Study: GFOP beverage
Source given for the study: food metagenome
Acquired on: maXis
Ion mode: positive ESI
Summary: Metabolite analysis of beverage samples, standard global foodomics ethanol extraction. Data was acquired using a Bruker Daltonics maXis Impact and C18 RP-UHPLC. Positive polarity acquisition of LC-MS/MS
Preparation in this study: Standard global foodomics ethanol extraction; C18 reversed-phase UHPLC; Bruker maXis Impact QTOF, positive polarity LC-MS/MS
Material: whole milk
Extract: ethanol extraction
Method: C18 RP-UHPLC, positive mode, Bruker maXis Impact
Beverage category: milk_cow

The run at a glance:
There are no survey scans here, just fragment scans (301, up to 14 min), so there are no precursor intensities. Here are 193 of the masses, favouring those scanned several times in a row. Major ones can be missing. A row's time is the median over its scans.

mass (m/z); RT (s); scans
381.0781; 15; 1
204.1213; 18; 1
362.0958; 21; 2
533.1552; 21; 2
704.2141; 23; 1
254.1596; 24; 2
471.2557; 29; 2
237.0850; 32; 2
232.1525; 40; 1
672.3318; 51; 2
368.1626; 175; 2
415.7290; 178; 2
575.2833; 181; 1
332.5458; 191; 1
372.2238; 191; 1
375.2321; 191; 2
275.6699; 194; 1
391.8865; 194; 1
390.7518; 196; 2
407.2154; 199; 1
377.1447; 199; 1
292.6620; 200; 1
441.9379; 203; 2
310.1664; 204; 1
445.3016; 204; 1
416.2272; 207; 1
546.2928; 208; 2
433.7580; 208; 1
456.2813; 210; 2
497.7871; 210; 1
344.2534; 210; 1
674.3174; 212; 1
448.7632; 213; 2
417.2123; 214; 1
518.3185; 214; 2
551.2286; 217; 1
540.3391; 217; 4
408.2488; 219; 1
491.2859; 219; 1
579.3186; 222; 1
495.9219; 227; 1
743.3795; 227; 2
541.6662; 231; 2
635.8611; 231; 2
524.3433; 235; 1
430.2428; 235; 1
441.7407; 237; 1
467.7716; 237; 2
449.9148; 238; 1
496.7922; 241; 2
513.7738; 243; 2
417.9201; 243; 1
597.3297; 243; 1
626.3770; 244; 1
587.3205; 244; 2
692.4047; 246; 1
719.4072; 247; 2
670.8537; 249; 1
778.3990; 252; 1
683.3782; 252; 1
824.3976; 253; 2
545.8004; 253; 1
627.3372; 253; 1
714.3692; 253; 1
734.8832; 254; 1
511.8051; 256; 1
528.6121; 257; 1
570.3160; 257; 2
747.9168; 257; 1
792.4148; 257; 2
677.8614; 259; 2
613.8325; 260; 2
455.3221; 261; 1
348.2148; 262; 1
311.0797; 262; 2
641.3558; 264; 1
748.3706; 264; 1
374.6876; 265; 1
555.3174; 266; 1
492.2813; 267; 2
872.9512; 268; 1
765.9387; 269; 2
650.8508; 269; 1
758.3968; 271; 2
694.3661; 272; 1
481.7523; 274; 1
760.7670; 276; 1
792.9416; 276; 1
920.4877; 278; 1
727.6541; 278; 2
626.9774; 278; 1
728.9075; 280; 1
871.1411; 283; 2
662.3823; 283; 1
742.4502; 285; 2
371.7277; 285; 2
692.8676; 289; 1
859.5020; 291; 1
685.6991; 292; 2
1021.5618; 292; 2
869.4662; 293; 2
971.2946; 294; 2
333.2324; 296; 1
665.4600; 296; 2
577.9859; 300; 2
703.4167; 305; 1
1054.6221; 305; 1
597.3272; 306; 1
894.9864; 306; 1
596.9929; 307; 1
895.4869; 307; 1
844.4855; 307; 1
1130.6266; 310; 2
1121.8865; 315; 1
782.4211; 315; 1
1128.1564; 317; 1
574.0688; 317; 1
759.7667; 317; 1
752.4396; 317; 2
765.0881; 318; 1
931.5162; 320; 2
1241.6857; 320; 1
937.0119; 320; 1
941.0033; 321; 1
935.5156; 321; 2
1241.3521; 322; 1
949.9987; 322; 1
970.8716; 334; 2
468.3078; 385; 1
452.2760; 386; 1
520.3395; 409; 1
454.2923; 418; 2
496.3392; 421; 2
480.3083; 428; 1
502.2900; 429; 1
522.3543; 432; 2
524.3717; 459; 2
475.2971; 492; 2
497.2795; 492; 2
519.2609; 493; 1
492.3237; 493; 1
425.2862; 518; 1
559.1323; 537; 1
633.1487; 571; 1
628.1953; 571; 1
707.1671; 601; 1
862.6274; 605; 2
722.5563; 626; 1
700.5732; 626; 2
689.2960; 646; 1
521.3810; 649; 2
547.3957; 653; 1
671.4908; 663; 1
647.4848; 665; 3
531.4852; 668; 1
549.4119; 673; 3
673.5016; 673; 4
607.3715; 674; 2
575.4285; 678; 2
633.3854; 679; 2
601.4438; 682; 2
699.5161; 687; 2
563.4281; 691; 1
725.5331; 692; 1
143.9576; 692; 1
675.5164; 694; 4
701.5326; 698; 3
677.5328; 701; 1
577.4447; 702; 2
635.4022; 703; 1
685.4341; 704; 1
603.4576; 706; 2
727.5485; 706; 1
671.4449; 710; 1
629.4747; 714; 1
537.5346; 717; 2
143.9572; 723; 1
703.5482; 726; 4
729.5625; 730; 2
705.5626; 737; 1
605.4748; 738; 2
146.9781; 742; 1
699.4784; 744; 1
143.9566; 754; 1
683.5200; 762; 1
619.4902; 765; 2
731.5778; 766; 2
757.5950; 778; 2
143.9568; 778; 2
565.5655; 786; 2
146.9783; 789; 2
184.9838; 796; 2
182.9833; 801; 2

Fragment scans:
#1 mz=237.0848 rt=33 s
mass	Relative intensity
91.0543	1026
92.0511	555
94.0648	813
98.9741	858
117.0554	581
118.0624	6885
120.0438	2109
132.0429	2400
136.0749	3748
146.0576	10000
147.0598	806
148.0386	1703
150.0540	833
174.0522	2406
C11H12N2O4, seen as [M+H]+; assigned to Formylkynurenine, NC(CC(=O)c1ccccc1NC=O)C(=O)O. Class: Organooxygen compounds.
Peak formulas, by exact mass:
- 91.0543 C7H7+
- 94.0648 C6H8N+
- 120.0438 C7H6NO+ (piece *c1ccccc1NC=O)
- 132.0429 C8H6NO+
- 136.0749 C8H10NO+
- 148.0386 C8H6NO2+ (piece *C(=O)c1ccccc1NC=O)
- 150.0540 C8H8NO2+ (piece *C(=O)c1ccccc1NC=O)
Chance of each structure for C11H12N2O4 [M+H]+:
- Formylkynurenine, NC(CC(=O)c1ccccc1NC=O)C(=O)O 0.97
- other 0.03

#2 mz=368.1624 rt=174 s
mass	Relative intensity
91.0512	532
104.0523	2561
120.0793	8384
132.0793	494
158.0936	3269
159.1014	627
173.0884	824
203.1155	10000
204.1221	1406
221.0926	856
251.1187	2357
[M+H]+ of C17H25N3O4S; a weak lead is Phe-Met-Ala, CSCCC(NC(=O)C(N)Cc1ccccc1)C(=O)NC(C)C(=O)O or something close to it. Class: Carboxylic acids and derivatives.
Peak formulas, by exact mass:
- 104.0523 C4H10NS+
- 120.0793 C8H10N+
- 132.0793 C9H10N+
- 159.1014 C8H15O3+
- 203.1155 C12H15N2O+
- 204.1221 C9H18NO4+
- 221.0926 C8H17N2O3S+
- 251.1187 C13H19N2OS+

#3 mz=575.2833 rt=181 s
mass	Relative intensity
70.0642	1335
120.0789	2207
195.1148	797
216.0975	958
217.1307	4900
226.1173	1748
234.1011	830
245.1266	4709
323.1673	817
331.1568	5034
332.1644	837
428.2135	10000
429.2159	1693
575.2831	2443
Likely NC(=O)CCC(NC(=O)C1CCCN1C(=O)C1CCCN1C(=O)C(N)Cc1ccccc1)C(=O)NC(CO)C(=O)O or a close isomer (C27H38N6O8, [M+H]+). Class: Polypeptides.
Peak formulas, by exact mass:
- 70.0642 C4H8N+
- 120.0789 C8H10N+
- 195.1148 C15H15+
- 226.1173 C10H16N3O3+
- 234.1011 C15H12N3+
- 245.1266 C14H17N2O2+
- 332.1644 C22H22NO2+
- 575.2831 C27H39N6O8+ (precursor)

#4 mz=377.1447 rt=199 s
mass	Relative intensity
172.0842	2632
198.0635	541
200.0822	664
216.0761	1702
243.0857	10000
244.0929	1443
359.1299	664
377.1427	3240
C17H20N4O6, seen as [M+H]+. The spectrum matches Riboflavin, c1(C)cc2nc3c(=O)[nH]c(=O)nc-3n(CC(O)C(O)C(O)CO)c2cc1C (MSI level 2). Compound class: Pteridines and derivatives.
Peak formulas, by exact mass:
- 198.0635 C11H8N3O+
- 377.1427 C17H21N4O6+ (precursor)

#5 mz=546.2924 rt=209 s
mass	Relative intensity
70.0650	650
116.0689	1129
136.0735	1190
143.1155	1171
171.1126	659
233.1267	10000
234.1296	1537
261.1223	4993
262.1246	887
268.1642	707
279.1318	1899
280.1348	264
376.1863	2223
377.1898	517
[M+H]+ of C27H39N5O7; a weak lead is CC(N)C(=O)NC(C(=O)N1CCCC1C(=O)NC(Cc1ccc(O)cc1)C(=O)N1CCCC1C(=O)O)C(C)C or something close to it. Class: Polypeptides.
Peak formulas, by exact mass:
- 70.0650 C4H8N+
- 116.0689 C5H10NO2+
- 136.0735 C6H8N4+•
- 171.1126 C8H15N2O2+
- 233.1267 C13H17N2O2+
- 261.1223 C14H17N2O3+
- 268.1642 C13H22N3O3+
- 279.1318 C14H19N2O4+

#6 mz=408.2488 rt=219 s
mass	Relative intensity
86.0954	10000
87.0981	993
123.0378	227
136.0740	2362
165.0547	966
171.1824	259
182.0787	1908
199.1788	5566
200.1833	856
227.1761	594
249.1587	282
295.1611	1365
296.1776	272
[M+H]+ of C21H33N3O5; a weak lead is Ile-Ile-Tyr, CCC(C)C(N)C(=O)NC(C(=O)NC(Cc1ccc(O)cc1)C(=O)O)C(C)CC or something close to it. Class: Polypeptides.
Peak formulas, by exact mass:
- 86.0954 C5H12N+
- 136.0740 C8H10NO+
- 182.0787 C9H12NO3+
- 199.1788 C11H23N2O+
- 295.1611 C15H23N2O4+
Chance of each structure for C21H33N3O5 [M+H]+:
- Ile-Ile-Tyr, CCC(C)C(N)C(=O)NC(C(=O)NC(Cc1ccc(O)cc1)C(=O)O)C(C)CC 0.14
- Ile-Leu-Tyr, CCC(C)C(N)C(=O)NC(CC(C)C)C(=O)NC(Cc1ccc(O)cc1)C(=O)O 0.08
- Leu-Leu-Tyr, CC(C)CC(N)C(=O)NC(CC(C)C)C(=O)NC(Cc1ccc(O)cc1)C(=O)O 0.06
- Leu-Ile-Tyr, CCC(C)C(NC(=O)C(N)CC(C)C)C(=O)NC(Cc1ccc(O)cc1)C(=O)O 0.06
- other 0.66

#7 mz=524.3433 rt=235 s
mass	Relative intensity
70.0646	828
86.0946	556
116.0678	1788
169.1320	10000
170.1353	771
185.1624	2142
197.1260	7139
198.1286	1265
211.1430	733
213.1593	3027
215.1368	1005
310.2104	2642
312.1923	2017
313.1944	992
[M+H]+ of C26H45N5O6; a weak lead is CC(C)CC(NC(=O)C(N)C(C)C)C(=O)N1CCCC1C(=O)NC(C(=O)N1CCCC1C(=O)O)C(C)C or something close to it. Class: Polypeptides.
Peak formulas, by exact mass:
- 70.0646 C4H8N+
- 169.1320 C9H17N2O+
- 197.1260 C10H17N2O2+
- 211.1430 C11H19N2O2+
- 213.1593 C11H21N2O2+
- 215.1368 C10H19N2O3+
- 310.2104 C16H28N3O3+
- 312.1923 C17H28O5+•

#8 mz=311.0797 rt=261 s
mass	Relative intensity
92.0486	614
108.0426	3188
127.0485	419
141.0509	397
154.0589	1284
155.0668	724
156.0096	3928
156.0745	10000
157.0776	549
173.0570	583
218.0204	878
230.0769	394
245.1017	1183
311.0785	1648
[M+H]+ of C12H14N4O4S, probably Sulfadimethoxine, COc1cc(NS(=O)(=O)c2ccc(N)cc2)nc(OC)n1. Some main peaks are unassigned, so the spectrum may be mixed.

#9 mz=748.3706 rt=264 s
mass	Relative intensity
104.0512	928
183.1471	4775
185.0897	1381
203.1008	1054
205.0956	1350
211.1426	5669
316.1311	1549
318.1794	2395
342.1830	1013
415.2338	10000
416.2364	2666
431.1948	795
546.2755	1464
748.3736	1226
[M+H]+ of C35H53N7O9S; a weak lead is CSCCC(NC(=O)C(NC(=O)C(N)C(C)O)C(C)O)C(=O)N1CCCC1C(=O)NC(CC(C)C)C(=O)NC(Cc1c[nH]c2ccccc12)C(=O)O or something close to it. Class: Carboxylic acids and derivatives.
Peak formulas, by exact mass:
- 104.0512 C4H10NS+
- 183.1471 C10H19N2O+
- 203.1008 C8H15N2O4+
- 205.0956 C11H13N2O2+
- 211.1426 C11H19N2O2+
- 318.1794 C17H24N3O3+

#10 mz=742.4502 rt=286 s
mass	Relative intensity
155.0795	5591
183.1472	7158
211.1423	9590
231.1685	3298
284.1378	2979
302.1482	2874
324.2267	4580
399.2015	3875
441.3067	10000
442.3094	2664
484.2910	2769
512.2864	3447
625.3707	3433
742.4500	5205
[M+H]+ of C38H59N7O8; a weak lead is CCC(C)C(NC(=O)C(NC(=O)C1CCCN1C(=O)C(Cc1ccccc1)NC(=O)C1CCCN1C(=O)CN)C(C)CC)C(=O)NC(C(=O)O)C(C)C or something close to it. Class: Polypeptides.
Peak formulas, by exact mass:
- 155.0795 C7H11N2O2+
- 183.1472 C10H19N2O+
- 211.1423 C11H19N2O2+
- 231.1685 C11H23N2O3+
- 284.1378 C16H18N3O2+
- 302.1482 C16H20N3O3+
- 324.2267 C17H30N3O3+
- 484.2910 C26H38N5O4+
- 512.2864 C27H38N5O5+
- 742.4500 C38H60N7O8+ (precursor)
Chance of each structure for C38H59N7O8 [M+H]+:
- CCC(C)C(NC(=O)C(NC(=O)C1CCCN1C(=O)C(Cc1ccccc1)NC(=O)C1CCCN1C(=O)CN)C(C)CC)C(=O)NC(C(=O)O)C(C)C 0.42
- CCC(C)C(NC(=O)C1CCCN1C(=O)C(Cc1ccccc1)NC(=O)C1CCCN1C(=O)CN)C(=O)NC(CC(C)C)C(=O)NC(C(=O)O)C(C)C 0.12
- other 0.46

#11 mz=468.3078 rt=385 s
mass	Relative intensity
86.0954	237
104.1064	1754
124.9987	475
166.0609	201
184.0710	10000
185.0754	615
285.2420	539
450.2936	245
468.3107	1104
Level 3: LPC 14:0 | C22H46NO7P | [M+H]+.
Peak formulas, by exact mass:
- 104.1064 C5H14NO+
- 124.9987 C2H6O4P+
- 184.0710 C5H15NO4P+
- 285.2420 C17H33O3+
- 468.3107 C22H47NO7P+ (precursor)

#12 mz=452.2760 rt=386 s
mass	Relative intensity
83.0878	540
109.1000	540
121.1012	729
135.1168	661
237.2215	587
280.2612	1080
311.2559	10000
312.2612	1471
Fragments are those of a lysophosphatidylethanolamine. Mass fits LPE 16:1, C21H42NO7P, as [M+H]+.
Peak formulas, by exact mass:
- 109.1000 C8H13+
- 121.1012 C9H13+
- 135.1168 C10H15+
- 280.2612 C18H34NO+
- 311.2559 C19H35O3+

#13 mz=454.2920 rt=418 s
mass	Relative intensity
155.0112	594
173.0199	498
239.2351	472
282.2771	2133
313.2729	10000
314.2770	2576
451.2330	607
Lipid: LPE 16:0 (C21H44NO7P, [M+H]+). Branching and the place of the chain on the backbone are not determined.
Peak formulas, by exact mass:
- 173.0199 C3H10O6P+
- 239.2351 C16H31O+
- 282.2771 C18H36NO+
- 313.2729 C19H37O3+

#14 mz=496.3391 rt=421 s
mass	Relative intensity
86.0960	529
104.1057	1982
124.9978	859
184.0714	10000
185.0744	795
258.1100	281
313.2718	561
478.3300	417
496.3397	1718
Fragments are those of a lysophosphatidylcholine. Mass fits LPC 16:0, C24H50NO7P, as [M+H]+. Branching and the place of the chain on the backbone are not determined.
Peak formulas, by exact mass:
- 86.0960 C5H12N+
- 104.1057 C5H14NO+
- 184.0714 C5H15NO4P+
- 313.2718 C19H37O3+
- 496.3397 C24H51NO7P+ (precursor)

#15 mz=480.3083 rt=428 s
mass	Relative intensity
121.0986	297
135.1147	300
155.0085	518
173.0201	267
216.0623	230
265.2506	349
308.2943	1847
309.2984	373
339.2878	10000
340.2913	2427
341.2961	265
Level 3: LPE 18:1 | C23H46NO7P | [M+H]+.
Peak formulas, by exact mass:
- 155.0085 C3H8O5P+
- 308.2943 C20H38NO+
- 339.2878 C21H39O3+

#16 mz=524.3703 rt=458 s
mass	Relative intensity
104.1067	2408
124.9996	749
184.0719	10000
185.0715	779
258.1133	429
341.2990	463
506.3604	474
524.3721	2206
[M+H]+ of LPC 18:0, C26H54NO7P (rule-based lipid annotation).
Peak formulas, by exact mass:
- 104.1067 C5H14NO+
- 124.9996 C2H6O4P+
- 184.0719 C5H15NO4P+
- 524.3721 C26H55NO7P+ (precursor)

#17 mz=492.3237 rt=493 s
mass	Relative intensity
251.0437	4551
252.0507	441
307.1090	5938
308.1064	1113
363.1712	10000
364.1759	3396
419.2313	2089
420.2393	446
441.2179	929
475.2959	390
[M+NH4]+ of C28H43O4P; best candidate, uncertain: bis(2,4-ditert-butylphenyl) hydrogen phosphate, CC(C)(C)c1ccc(OP(=O)(O)Oc2ccc(C(C)(C)C)cc2C(C)(C)C)c(C(C)(C)C)c1. Class: Organic phosphoric acids and derivatives.
Peak formulas, by exact mass:
- 251.0437 C12H12O4P+
- 307.1090 C16H20O4P+
- 363.1712 C20H28O4P+
- 419.2313 C24H36O4P+ loss of C4H11N
Chance of each structure for C28H43O4P [M+NH4]+:
- bis(2,4-ditert-butylphenyl) hydrogen phosphate, CC(C)(C)c1ccc(OP(=O)(O)Oc2ccc(C(C)(C)C)cc2C(C)(C)C)c(C(C)(C)C)c1 0.64
- bis(2,6-ditert-butylphenyl) hydrogen phosphate, CC(C)(C)c1cccc(C(C)(C)C)c1OP(=O)(O)Oc1c(C(C)(C)C)cccc1C(C)(C)C 0.04
- bis(3,5-ditert-butylphenyl) hydrogen phosphate, CC(C)(C)c1cc(OP(=O)(O)Oc2cc(C(C)(C)C)cc(C(C)(C)C)c2)cc(C(C)(C)C)c1 0.03
- other 0.29

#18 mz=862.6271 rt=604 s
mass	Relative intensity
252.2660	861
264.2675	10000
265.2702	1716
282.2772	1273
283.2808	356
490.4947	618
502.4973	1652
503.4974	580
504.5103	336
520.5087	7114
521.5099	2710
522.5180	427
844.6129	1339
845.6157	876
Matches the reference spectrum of Hex2Cer 18:1;O2/16:0: C46H87NO13, ion [M+H]+. Compound class: dihexosylceramide.
Peak formulas, by exact mass:
- 252.2660 C17H34N+
- 264.2675 C18H34N+
- 282.2772 C18H36NO+
- 490.4947 C33H64NO+
- 502.4973 C34H64NO+
- 504.5103 C34H66NO+
- 520.5087 C34H66NO2+
- 522.5180 C34H68NO2+
- 844.6129 C46H86NO12+ loss of H2O

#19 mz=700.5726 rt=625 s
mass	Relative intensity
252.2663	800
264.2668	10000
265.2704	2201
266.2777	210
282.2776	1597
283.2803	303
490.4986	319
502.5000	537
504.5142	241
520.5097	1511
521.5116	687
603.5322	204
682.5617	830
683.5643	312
HexCer 18:1;O2/16:0, C40H77NO8, [M+H]+; hexosylceramide by its class-specific fragments. Double-bond positions are not determined.
Peak formulas, by exact mass:
- 252.2663 C17H34N+
- 264.2668 C18H34N+
- 282.2776 C18H36NO+

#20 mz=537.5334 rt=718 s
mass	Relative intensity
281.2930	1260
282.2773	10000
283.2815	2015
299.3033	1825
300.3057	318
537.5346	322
[M+H]+ of C34H68N2O2; a weak lead is N-[2-(hexadecanoylamino)ethyl]hexadecanamide, CCCCCCCCCCCCCCCC(=O)NCCNC(=O)CCCCCCCCCCCCCCC or something close to it. Class: Fatty Acyls.
Peak formulas, by exact mass:
- 281.2930 C18H37N2+
- 282.2773 C18H36NO+
- 299.3033 C18H39N2O+
- 537.5346 C34H69N2O2+ (precursor)

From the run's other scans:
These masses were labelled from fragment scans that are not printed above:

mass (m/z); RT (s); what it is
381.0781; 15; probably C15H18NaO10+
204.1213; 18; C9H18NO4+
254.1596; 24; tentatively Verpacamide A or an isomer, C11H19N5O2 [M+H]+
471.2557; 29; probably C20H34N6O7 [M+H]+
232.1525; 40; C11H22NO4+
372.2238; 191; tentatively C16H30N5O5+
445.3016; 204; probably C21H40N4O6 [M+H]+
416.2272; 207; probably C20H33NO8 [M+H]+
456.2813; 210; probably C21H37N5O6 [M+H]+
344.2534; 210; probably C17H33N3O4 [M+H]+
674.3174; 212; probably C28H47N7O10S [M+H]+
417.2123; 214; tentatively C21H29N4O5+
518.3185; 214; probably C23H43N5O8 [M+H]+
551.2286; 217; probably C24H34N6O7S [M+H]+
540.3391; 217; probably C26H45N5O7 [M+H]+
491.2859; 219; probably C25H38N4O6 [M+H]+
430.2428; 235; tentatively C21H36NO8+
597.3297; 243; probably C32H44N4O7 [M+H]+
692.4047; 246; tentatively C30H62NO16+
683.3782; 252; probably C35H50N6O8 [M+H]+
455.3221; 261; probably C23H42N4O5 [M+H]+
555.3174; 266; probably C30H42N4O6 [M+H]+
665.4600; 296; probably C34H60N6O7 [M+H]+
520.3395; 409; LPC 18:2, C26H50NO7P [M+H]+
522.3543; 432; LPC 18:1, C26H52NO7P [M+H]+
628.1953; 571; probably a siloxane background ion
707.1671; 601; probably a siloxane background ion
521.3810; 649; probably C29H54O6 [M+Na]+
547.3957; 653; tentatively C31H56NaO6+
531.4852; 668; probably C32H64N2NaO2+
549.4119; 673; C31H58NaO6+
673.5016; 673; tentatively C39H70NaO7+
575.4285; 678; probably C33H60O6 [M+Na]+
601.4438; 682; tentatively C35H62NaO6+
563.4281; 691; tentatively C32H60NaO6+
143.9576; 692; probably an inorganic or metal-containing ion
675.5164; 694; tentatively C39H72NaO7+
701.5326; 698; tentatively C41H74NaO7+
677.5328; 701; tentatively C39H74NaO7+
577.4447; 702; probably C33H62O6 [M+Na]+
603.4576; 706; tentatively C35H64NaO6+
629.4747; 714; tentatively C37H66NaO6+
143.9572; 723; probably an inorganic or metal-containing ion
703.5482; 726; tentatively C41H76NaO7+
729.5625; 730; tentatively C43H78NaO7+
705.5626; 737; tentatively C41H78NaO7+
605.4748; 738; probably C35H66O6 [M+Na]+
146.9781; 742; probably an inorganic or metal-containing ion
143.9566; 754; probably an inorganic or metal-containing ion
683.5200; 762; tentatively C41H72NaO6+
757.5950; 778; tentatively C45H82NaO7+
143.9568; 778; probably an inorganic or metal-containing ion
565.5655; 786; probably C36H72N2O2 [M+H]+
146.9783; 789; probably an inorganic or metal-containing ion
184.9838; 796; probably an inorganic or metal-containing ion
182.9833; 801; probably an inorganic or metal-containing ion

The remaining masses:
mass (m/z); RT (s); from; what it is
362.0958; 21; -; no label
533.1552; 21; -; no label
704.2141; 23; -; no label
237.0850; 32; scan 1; Formylkynurenine, C11H12N2O4 [M+H]+
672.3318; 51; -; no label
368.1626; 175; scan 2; tentatively Phe-Met-Ala or an isomer, C17H25N3O4S [M+H]+
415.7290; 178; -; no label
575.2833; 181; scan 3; likely NC(=O)CCC(NC(=O)C1CCCN1C(=O)C1CCCN1C(=O)C(N)Cc1ccccc1)C(=O)NC(CO)C(=O)O or an isomer, C27H38N6O8 [M+H]+
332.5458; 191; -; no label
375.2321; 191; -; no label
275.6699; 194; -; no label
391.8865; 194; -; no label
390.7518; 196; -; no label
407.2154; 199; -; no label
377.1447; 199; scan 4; putatively Riboflavin, C17H20N4O6 [M+H]+
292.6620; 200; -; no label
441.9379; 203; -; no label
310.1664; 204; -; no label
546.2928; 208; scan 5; tentatively CC(N)C(=O)NC(C(=O)N1CCCC1C(=O)NC(Cc1ccc(O)cc1)C(=O)N1CCCC1C(=O)O)C(C)C or an isomer, C27H39N5O7 [M+H]+
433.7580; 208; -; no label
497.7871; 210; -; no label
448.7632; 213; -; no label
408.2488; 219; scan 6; tentatively Ile-Ile-Tyr or an isomer, C21H33N3O5 [M+H]+
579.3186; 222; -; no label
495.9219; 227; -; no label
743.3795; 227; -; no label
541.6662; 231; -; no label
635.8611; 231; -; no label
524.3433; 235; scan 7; tentatively CC(C)CC(NC(=O)C(N)C(C)C)C(=O)N1CCCC1C(=O)NC(C(=O)N1CCCC1C(=O)O)C(C)C or an isomer, C26H45N5O6 [M+H]+
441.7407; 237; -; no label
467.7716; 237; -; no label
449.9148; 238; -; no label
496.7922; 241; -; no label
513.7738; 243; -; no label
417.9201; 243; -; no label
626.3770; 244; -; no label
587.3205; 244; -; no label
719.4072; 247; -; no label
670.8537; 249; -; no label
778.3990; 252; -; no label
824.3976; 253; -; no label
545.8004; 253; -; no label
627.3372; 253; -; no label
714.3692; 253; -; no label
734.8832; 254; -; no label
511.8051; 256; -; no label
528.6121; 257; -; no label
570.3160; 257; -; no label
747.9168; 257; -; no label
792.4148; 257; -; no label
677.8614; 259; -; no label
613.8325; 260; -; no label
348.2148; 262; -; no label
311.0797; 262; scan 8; likely Sulfadimethoxine, C12H14N4O4S [M+H]+ (the spectrum may be mixed), often an added standard
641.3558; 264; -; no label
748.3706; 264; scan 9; tentatively CSCCC(NC(=O)C(NC(=O)C(N)C(C)O)C(C)O)C(=O)N1CCCC1C(=O)NC(CC(C)C)C(=O)NC(Cc1c[nH]c2ccccc12)C(=O)O or an isomer, C35H53N7O9S [M+H]+
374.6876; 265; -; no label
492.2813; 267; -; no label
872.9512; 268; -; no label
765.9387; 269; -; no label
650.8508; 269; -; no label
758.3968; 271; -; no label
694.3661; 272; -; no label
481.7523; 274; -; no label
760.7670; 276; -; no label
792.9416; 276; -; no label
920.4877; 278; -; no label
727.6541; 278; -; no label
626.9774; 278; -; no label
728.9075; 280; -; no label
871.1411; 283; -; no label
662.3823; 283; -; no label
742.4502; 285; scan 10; tentatively CCC(C)C(NC(=O)C(NC(=O)C1CCCN1C(=O)C(Cc1ccccc1)NC(=O)C1CCCN1C(=O)CN)C(C)CC)C(=O)NC(C(=O)O)C(C)C or an isomer, C38H59N7O8 [M+H]+
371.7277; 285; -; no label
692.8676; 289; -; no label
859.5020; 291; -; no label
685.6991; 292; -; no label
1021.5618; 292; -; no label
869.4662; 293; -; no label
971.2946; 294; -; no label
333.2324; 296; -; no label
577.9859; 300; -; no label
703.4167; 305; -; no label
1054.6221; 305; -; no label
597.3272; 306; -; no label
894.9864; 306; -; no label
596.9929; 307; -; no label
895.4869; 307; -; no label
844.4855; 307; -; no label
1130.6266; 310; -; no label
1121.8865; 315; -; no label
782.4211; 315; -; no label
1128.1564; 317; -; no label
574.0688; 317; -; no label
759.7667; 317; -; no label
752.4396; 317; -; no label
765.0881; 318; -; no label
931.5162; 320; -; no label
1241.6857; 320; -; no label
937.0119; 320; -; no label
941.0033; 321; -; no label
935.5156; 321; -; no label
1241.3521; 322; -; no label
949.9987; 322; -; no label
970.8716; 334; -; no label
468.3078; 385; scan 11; LPC 14:0, C22H46NO7P [M+H]+
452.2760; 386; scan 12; LPE 16:1, C21H42NO7P [M+H]+
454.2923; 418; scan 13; LPE 16:0, C21H44NO7P [M+H]+
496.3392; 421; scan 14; LPC 16:0, C24H50NO7P [M+H]+
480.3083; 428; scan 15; LPE 18:1, C23H46NO7P [M+H]+
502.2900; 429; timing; probably [M+Na]+ of the molecule that gives 480.3083 (LPE 18:1)
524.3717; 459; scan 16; LPC 18:0, C26H54NO7P [M+H]+
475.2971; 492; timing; probably [M+H]+ of the molecule that gives 492.3237 (C28H43O4P), usually a lab contaminant
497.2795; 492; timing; probably [M+Na]+ of the molecule that gives 492.3237 (C28H43O4P), usually a lab contaminant
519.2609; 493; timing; probably [M+2Na-H]+ of the molecule that gives 492.3237 (C28H43O4P), usually a lab contaminant
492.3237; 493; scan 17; tentatively bis(2,4-ditert-butylphenyl) hydrogen phosphate, C28H43O4P [M+NH4]+, usually a lab contaminant
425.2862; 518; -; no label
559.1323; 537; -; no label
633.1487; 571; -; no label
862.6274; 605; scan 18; putatively Hex2Cer 18:1;O2/16:0, C46H87NO13 [M+H]+
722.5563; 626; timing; probably [M+Na]+ of the molecule that gives 700.5732 (HexCer 18:1;O2/16:0)
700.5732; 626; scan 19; HexCer 18:1;O2/16:0, C40H77NO8 [M+H]+
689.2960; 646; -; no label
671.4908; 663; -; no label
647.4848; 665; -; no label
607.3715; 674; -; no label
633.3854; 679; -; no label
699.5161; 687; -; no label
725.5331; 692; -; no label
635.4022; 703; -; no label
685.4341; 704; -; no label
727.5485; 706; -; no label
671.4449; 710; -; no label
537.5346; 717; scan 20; tentatively N-[2-(hexadecanoylamino)ethyl]hexadecanamide or an isomer, C34H68N2O2 [M+H]+, usually a lab contaminant
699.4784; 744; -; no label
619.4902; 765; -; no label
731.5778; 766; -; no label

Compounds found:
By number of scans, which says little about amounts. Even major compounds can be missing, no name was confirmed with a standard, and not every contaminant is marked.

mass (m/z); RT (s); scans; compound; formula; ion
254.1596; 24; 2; tentatively Verpacamide A or an isomer; C11H19N5O2; [M+H]+
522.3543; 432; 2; LPC 18:1; C26H52NO7P; [M+H]+
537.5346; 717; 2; tentatively N-[2-(hexadecanoylamino)ethyl]hexadecanamide or an isomer, usually a lab contaminant; C34H68N2O2; [M+H]+
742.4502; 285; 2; tentatively CCC(C)C(NC(=O)C(NC(=O)C1CCCN1C(=O)C(Cc1ccccc1)NC(=O)C1CCCN1C(=O)CN)C(C)CC)C(=O)NC(C(=O)O)C(C)C or an isomer; C38H59N7O8; [M+H]+
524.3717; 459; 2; LPC 18:0; C26H54NO7P; [M+H]+
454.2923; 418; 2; LPE 16:0; C21H44NO7P; [M+H]+
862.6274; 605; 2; putatively Hex2Cer 18:1;O2/16:0; C46H87NO13; [M+H]+
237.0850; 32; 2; Formylkynurenine; C11H12N2O4; [M+H]+
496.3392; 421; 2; LPC 16:0; C24H50NO7P; [M+H]+
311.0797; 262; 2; likely Sulfadimethoxine (the spectrum may be mixed), often an added standard; C12H14N4O4S; [M+H]+
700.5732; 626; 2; HexCer 18:1;O2/16:0; C40H77NO8; [M+H]+
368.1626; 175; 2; tentatively Phe-Met-Ala or an isomer; C17H25N3O4S; [M+H]+
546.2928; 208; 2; tentatively CC(N)C(=O)NC(C(=O)N1CCCC1C(=O)NC(Cc1ccc(O)cc1)C(=O)N1CCCC1C(=O)O)C(C)C or an isomer; C27H39N5O7; [M+H]+
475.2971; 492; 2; tentatively bis(2,4-ditert-butylphenyl) hydrogen phosphate, usually a lab contaminant; C28H43O4P; probably [M+H]+
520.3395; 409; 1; LPC 18:2; C26H50NO7P; [M+H]+
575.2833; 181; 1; likely NC(=O)CCC(NC(=O)C1CCCN1C(=O)C1CCCN1C(=O)C(N)Cc1ccccc1)C(=O)NC(CO)C(=O)O or an isomer; C27H38N6O8; [M+H]+
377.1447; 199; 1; putatively Riboflavin; C17H20N4O6; [M+H]+
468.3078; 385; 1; LPC 14:0; C22H46NO7P; [M+H]+
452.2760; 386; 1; LPE 16:1; C21H42NO7P; [M+H]+
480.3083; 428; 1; LPE 18:1; C23H46NO7P; [M+H]+
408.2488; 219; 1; tentatively Ile-Ile-Tyr or an isomer; C21H33N3O5; [M+H]+
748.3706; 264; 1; tentatively CSCCC(NC(=O)C(NC(=O)C(N)C(C)O)C(C)O)C(=O)N1CCCC1C(=O)NC(CC(C)C)C(=O)NC(Cc1c[nH]c2ccccc12)C(=O)O or an isomer; C35H53N7O9S; [M+H]+
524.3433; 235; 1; tentatively CC(C)CC(NC(=O)C(N)C(C)C)C(=O)N1CCCC1C(=O)NC(C(=O)N1CCCC1C(=O)O)C(C)C or an isomer; C26H45N5O6; [M+H]+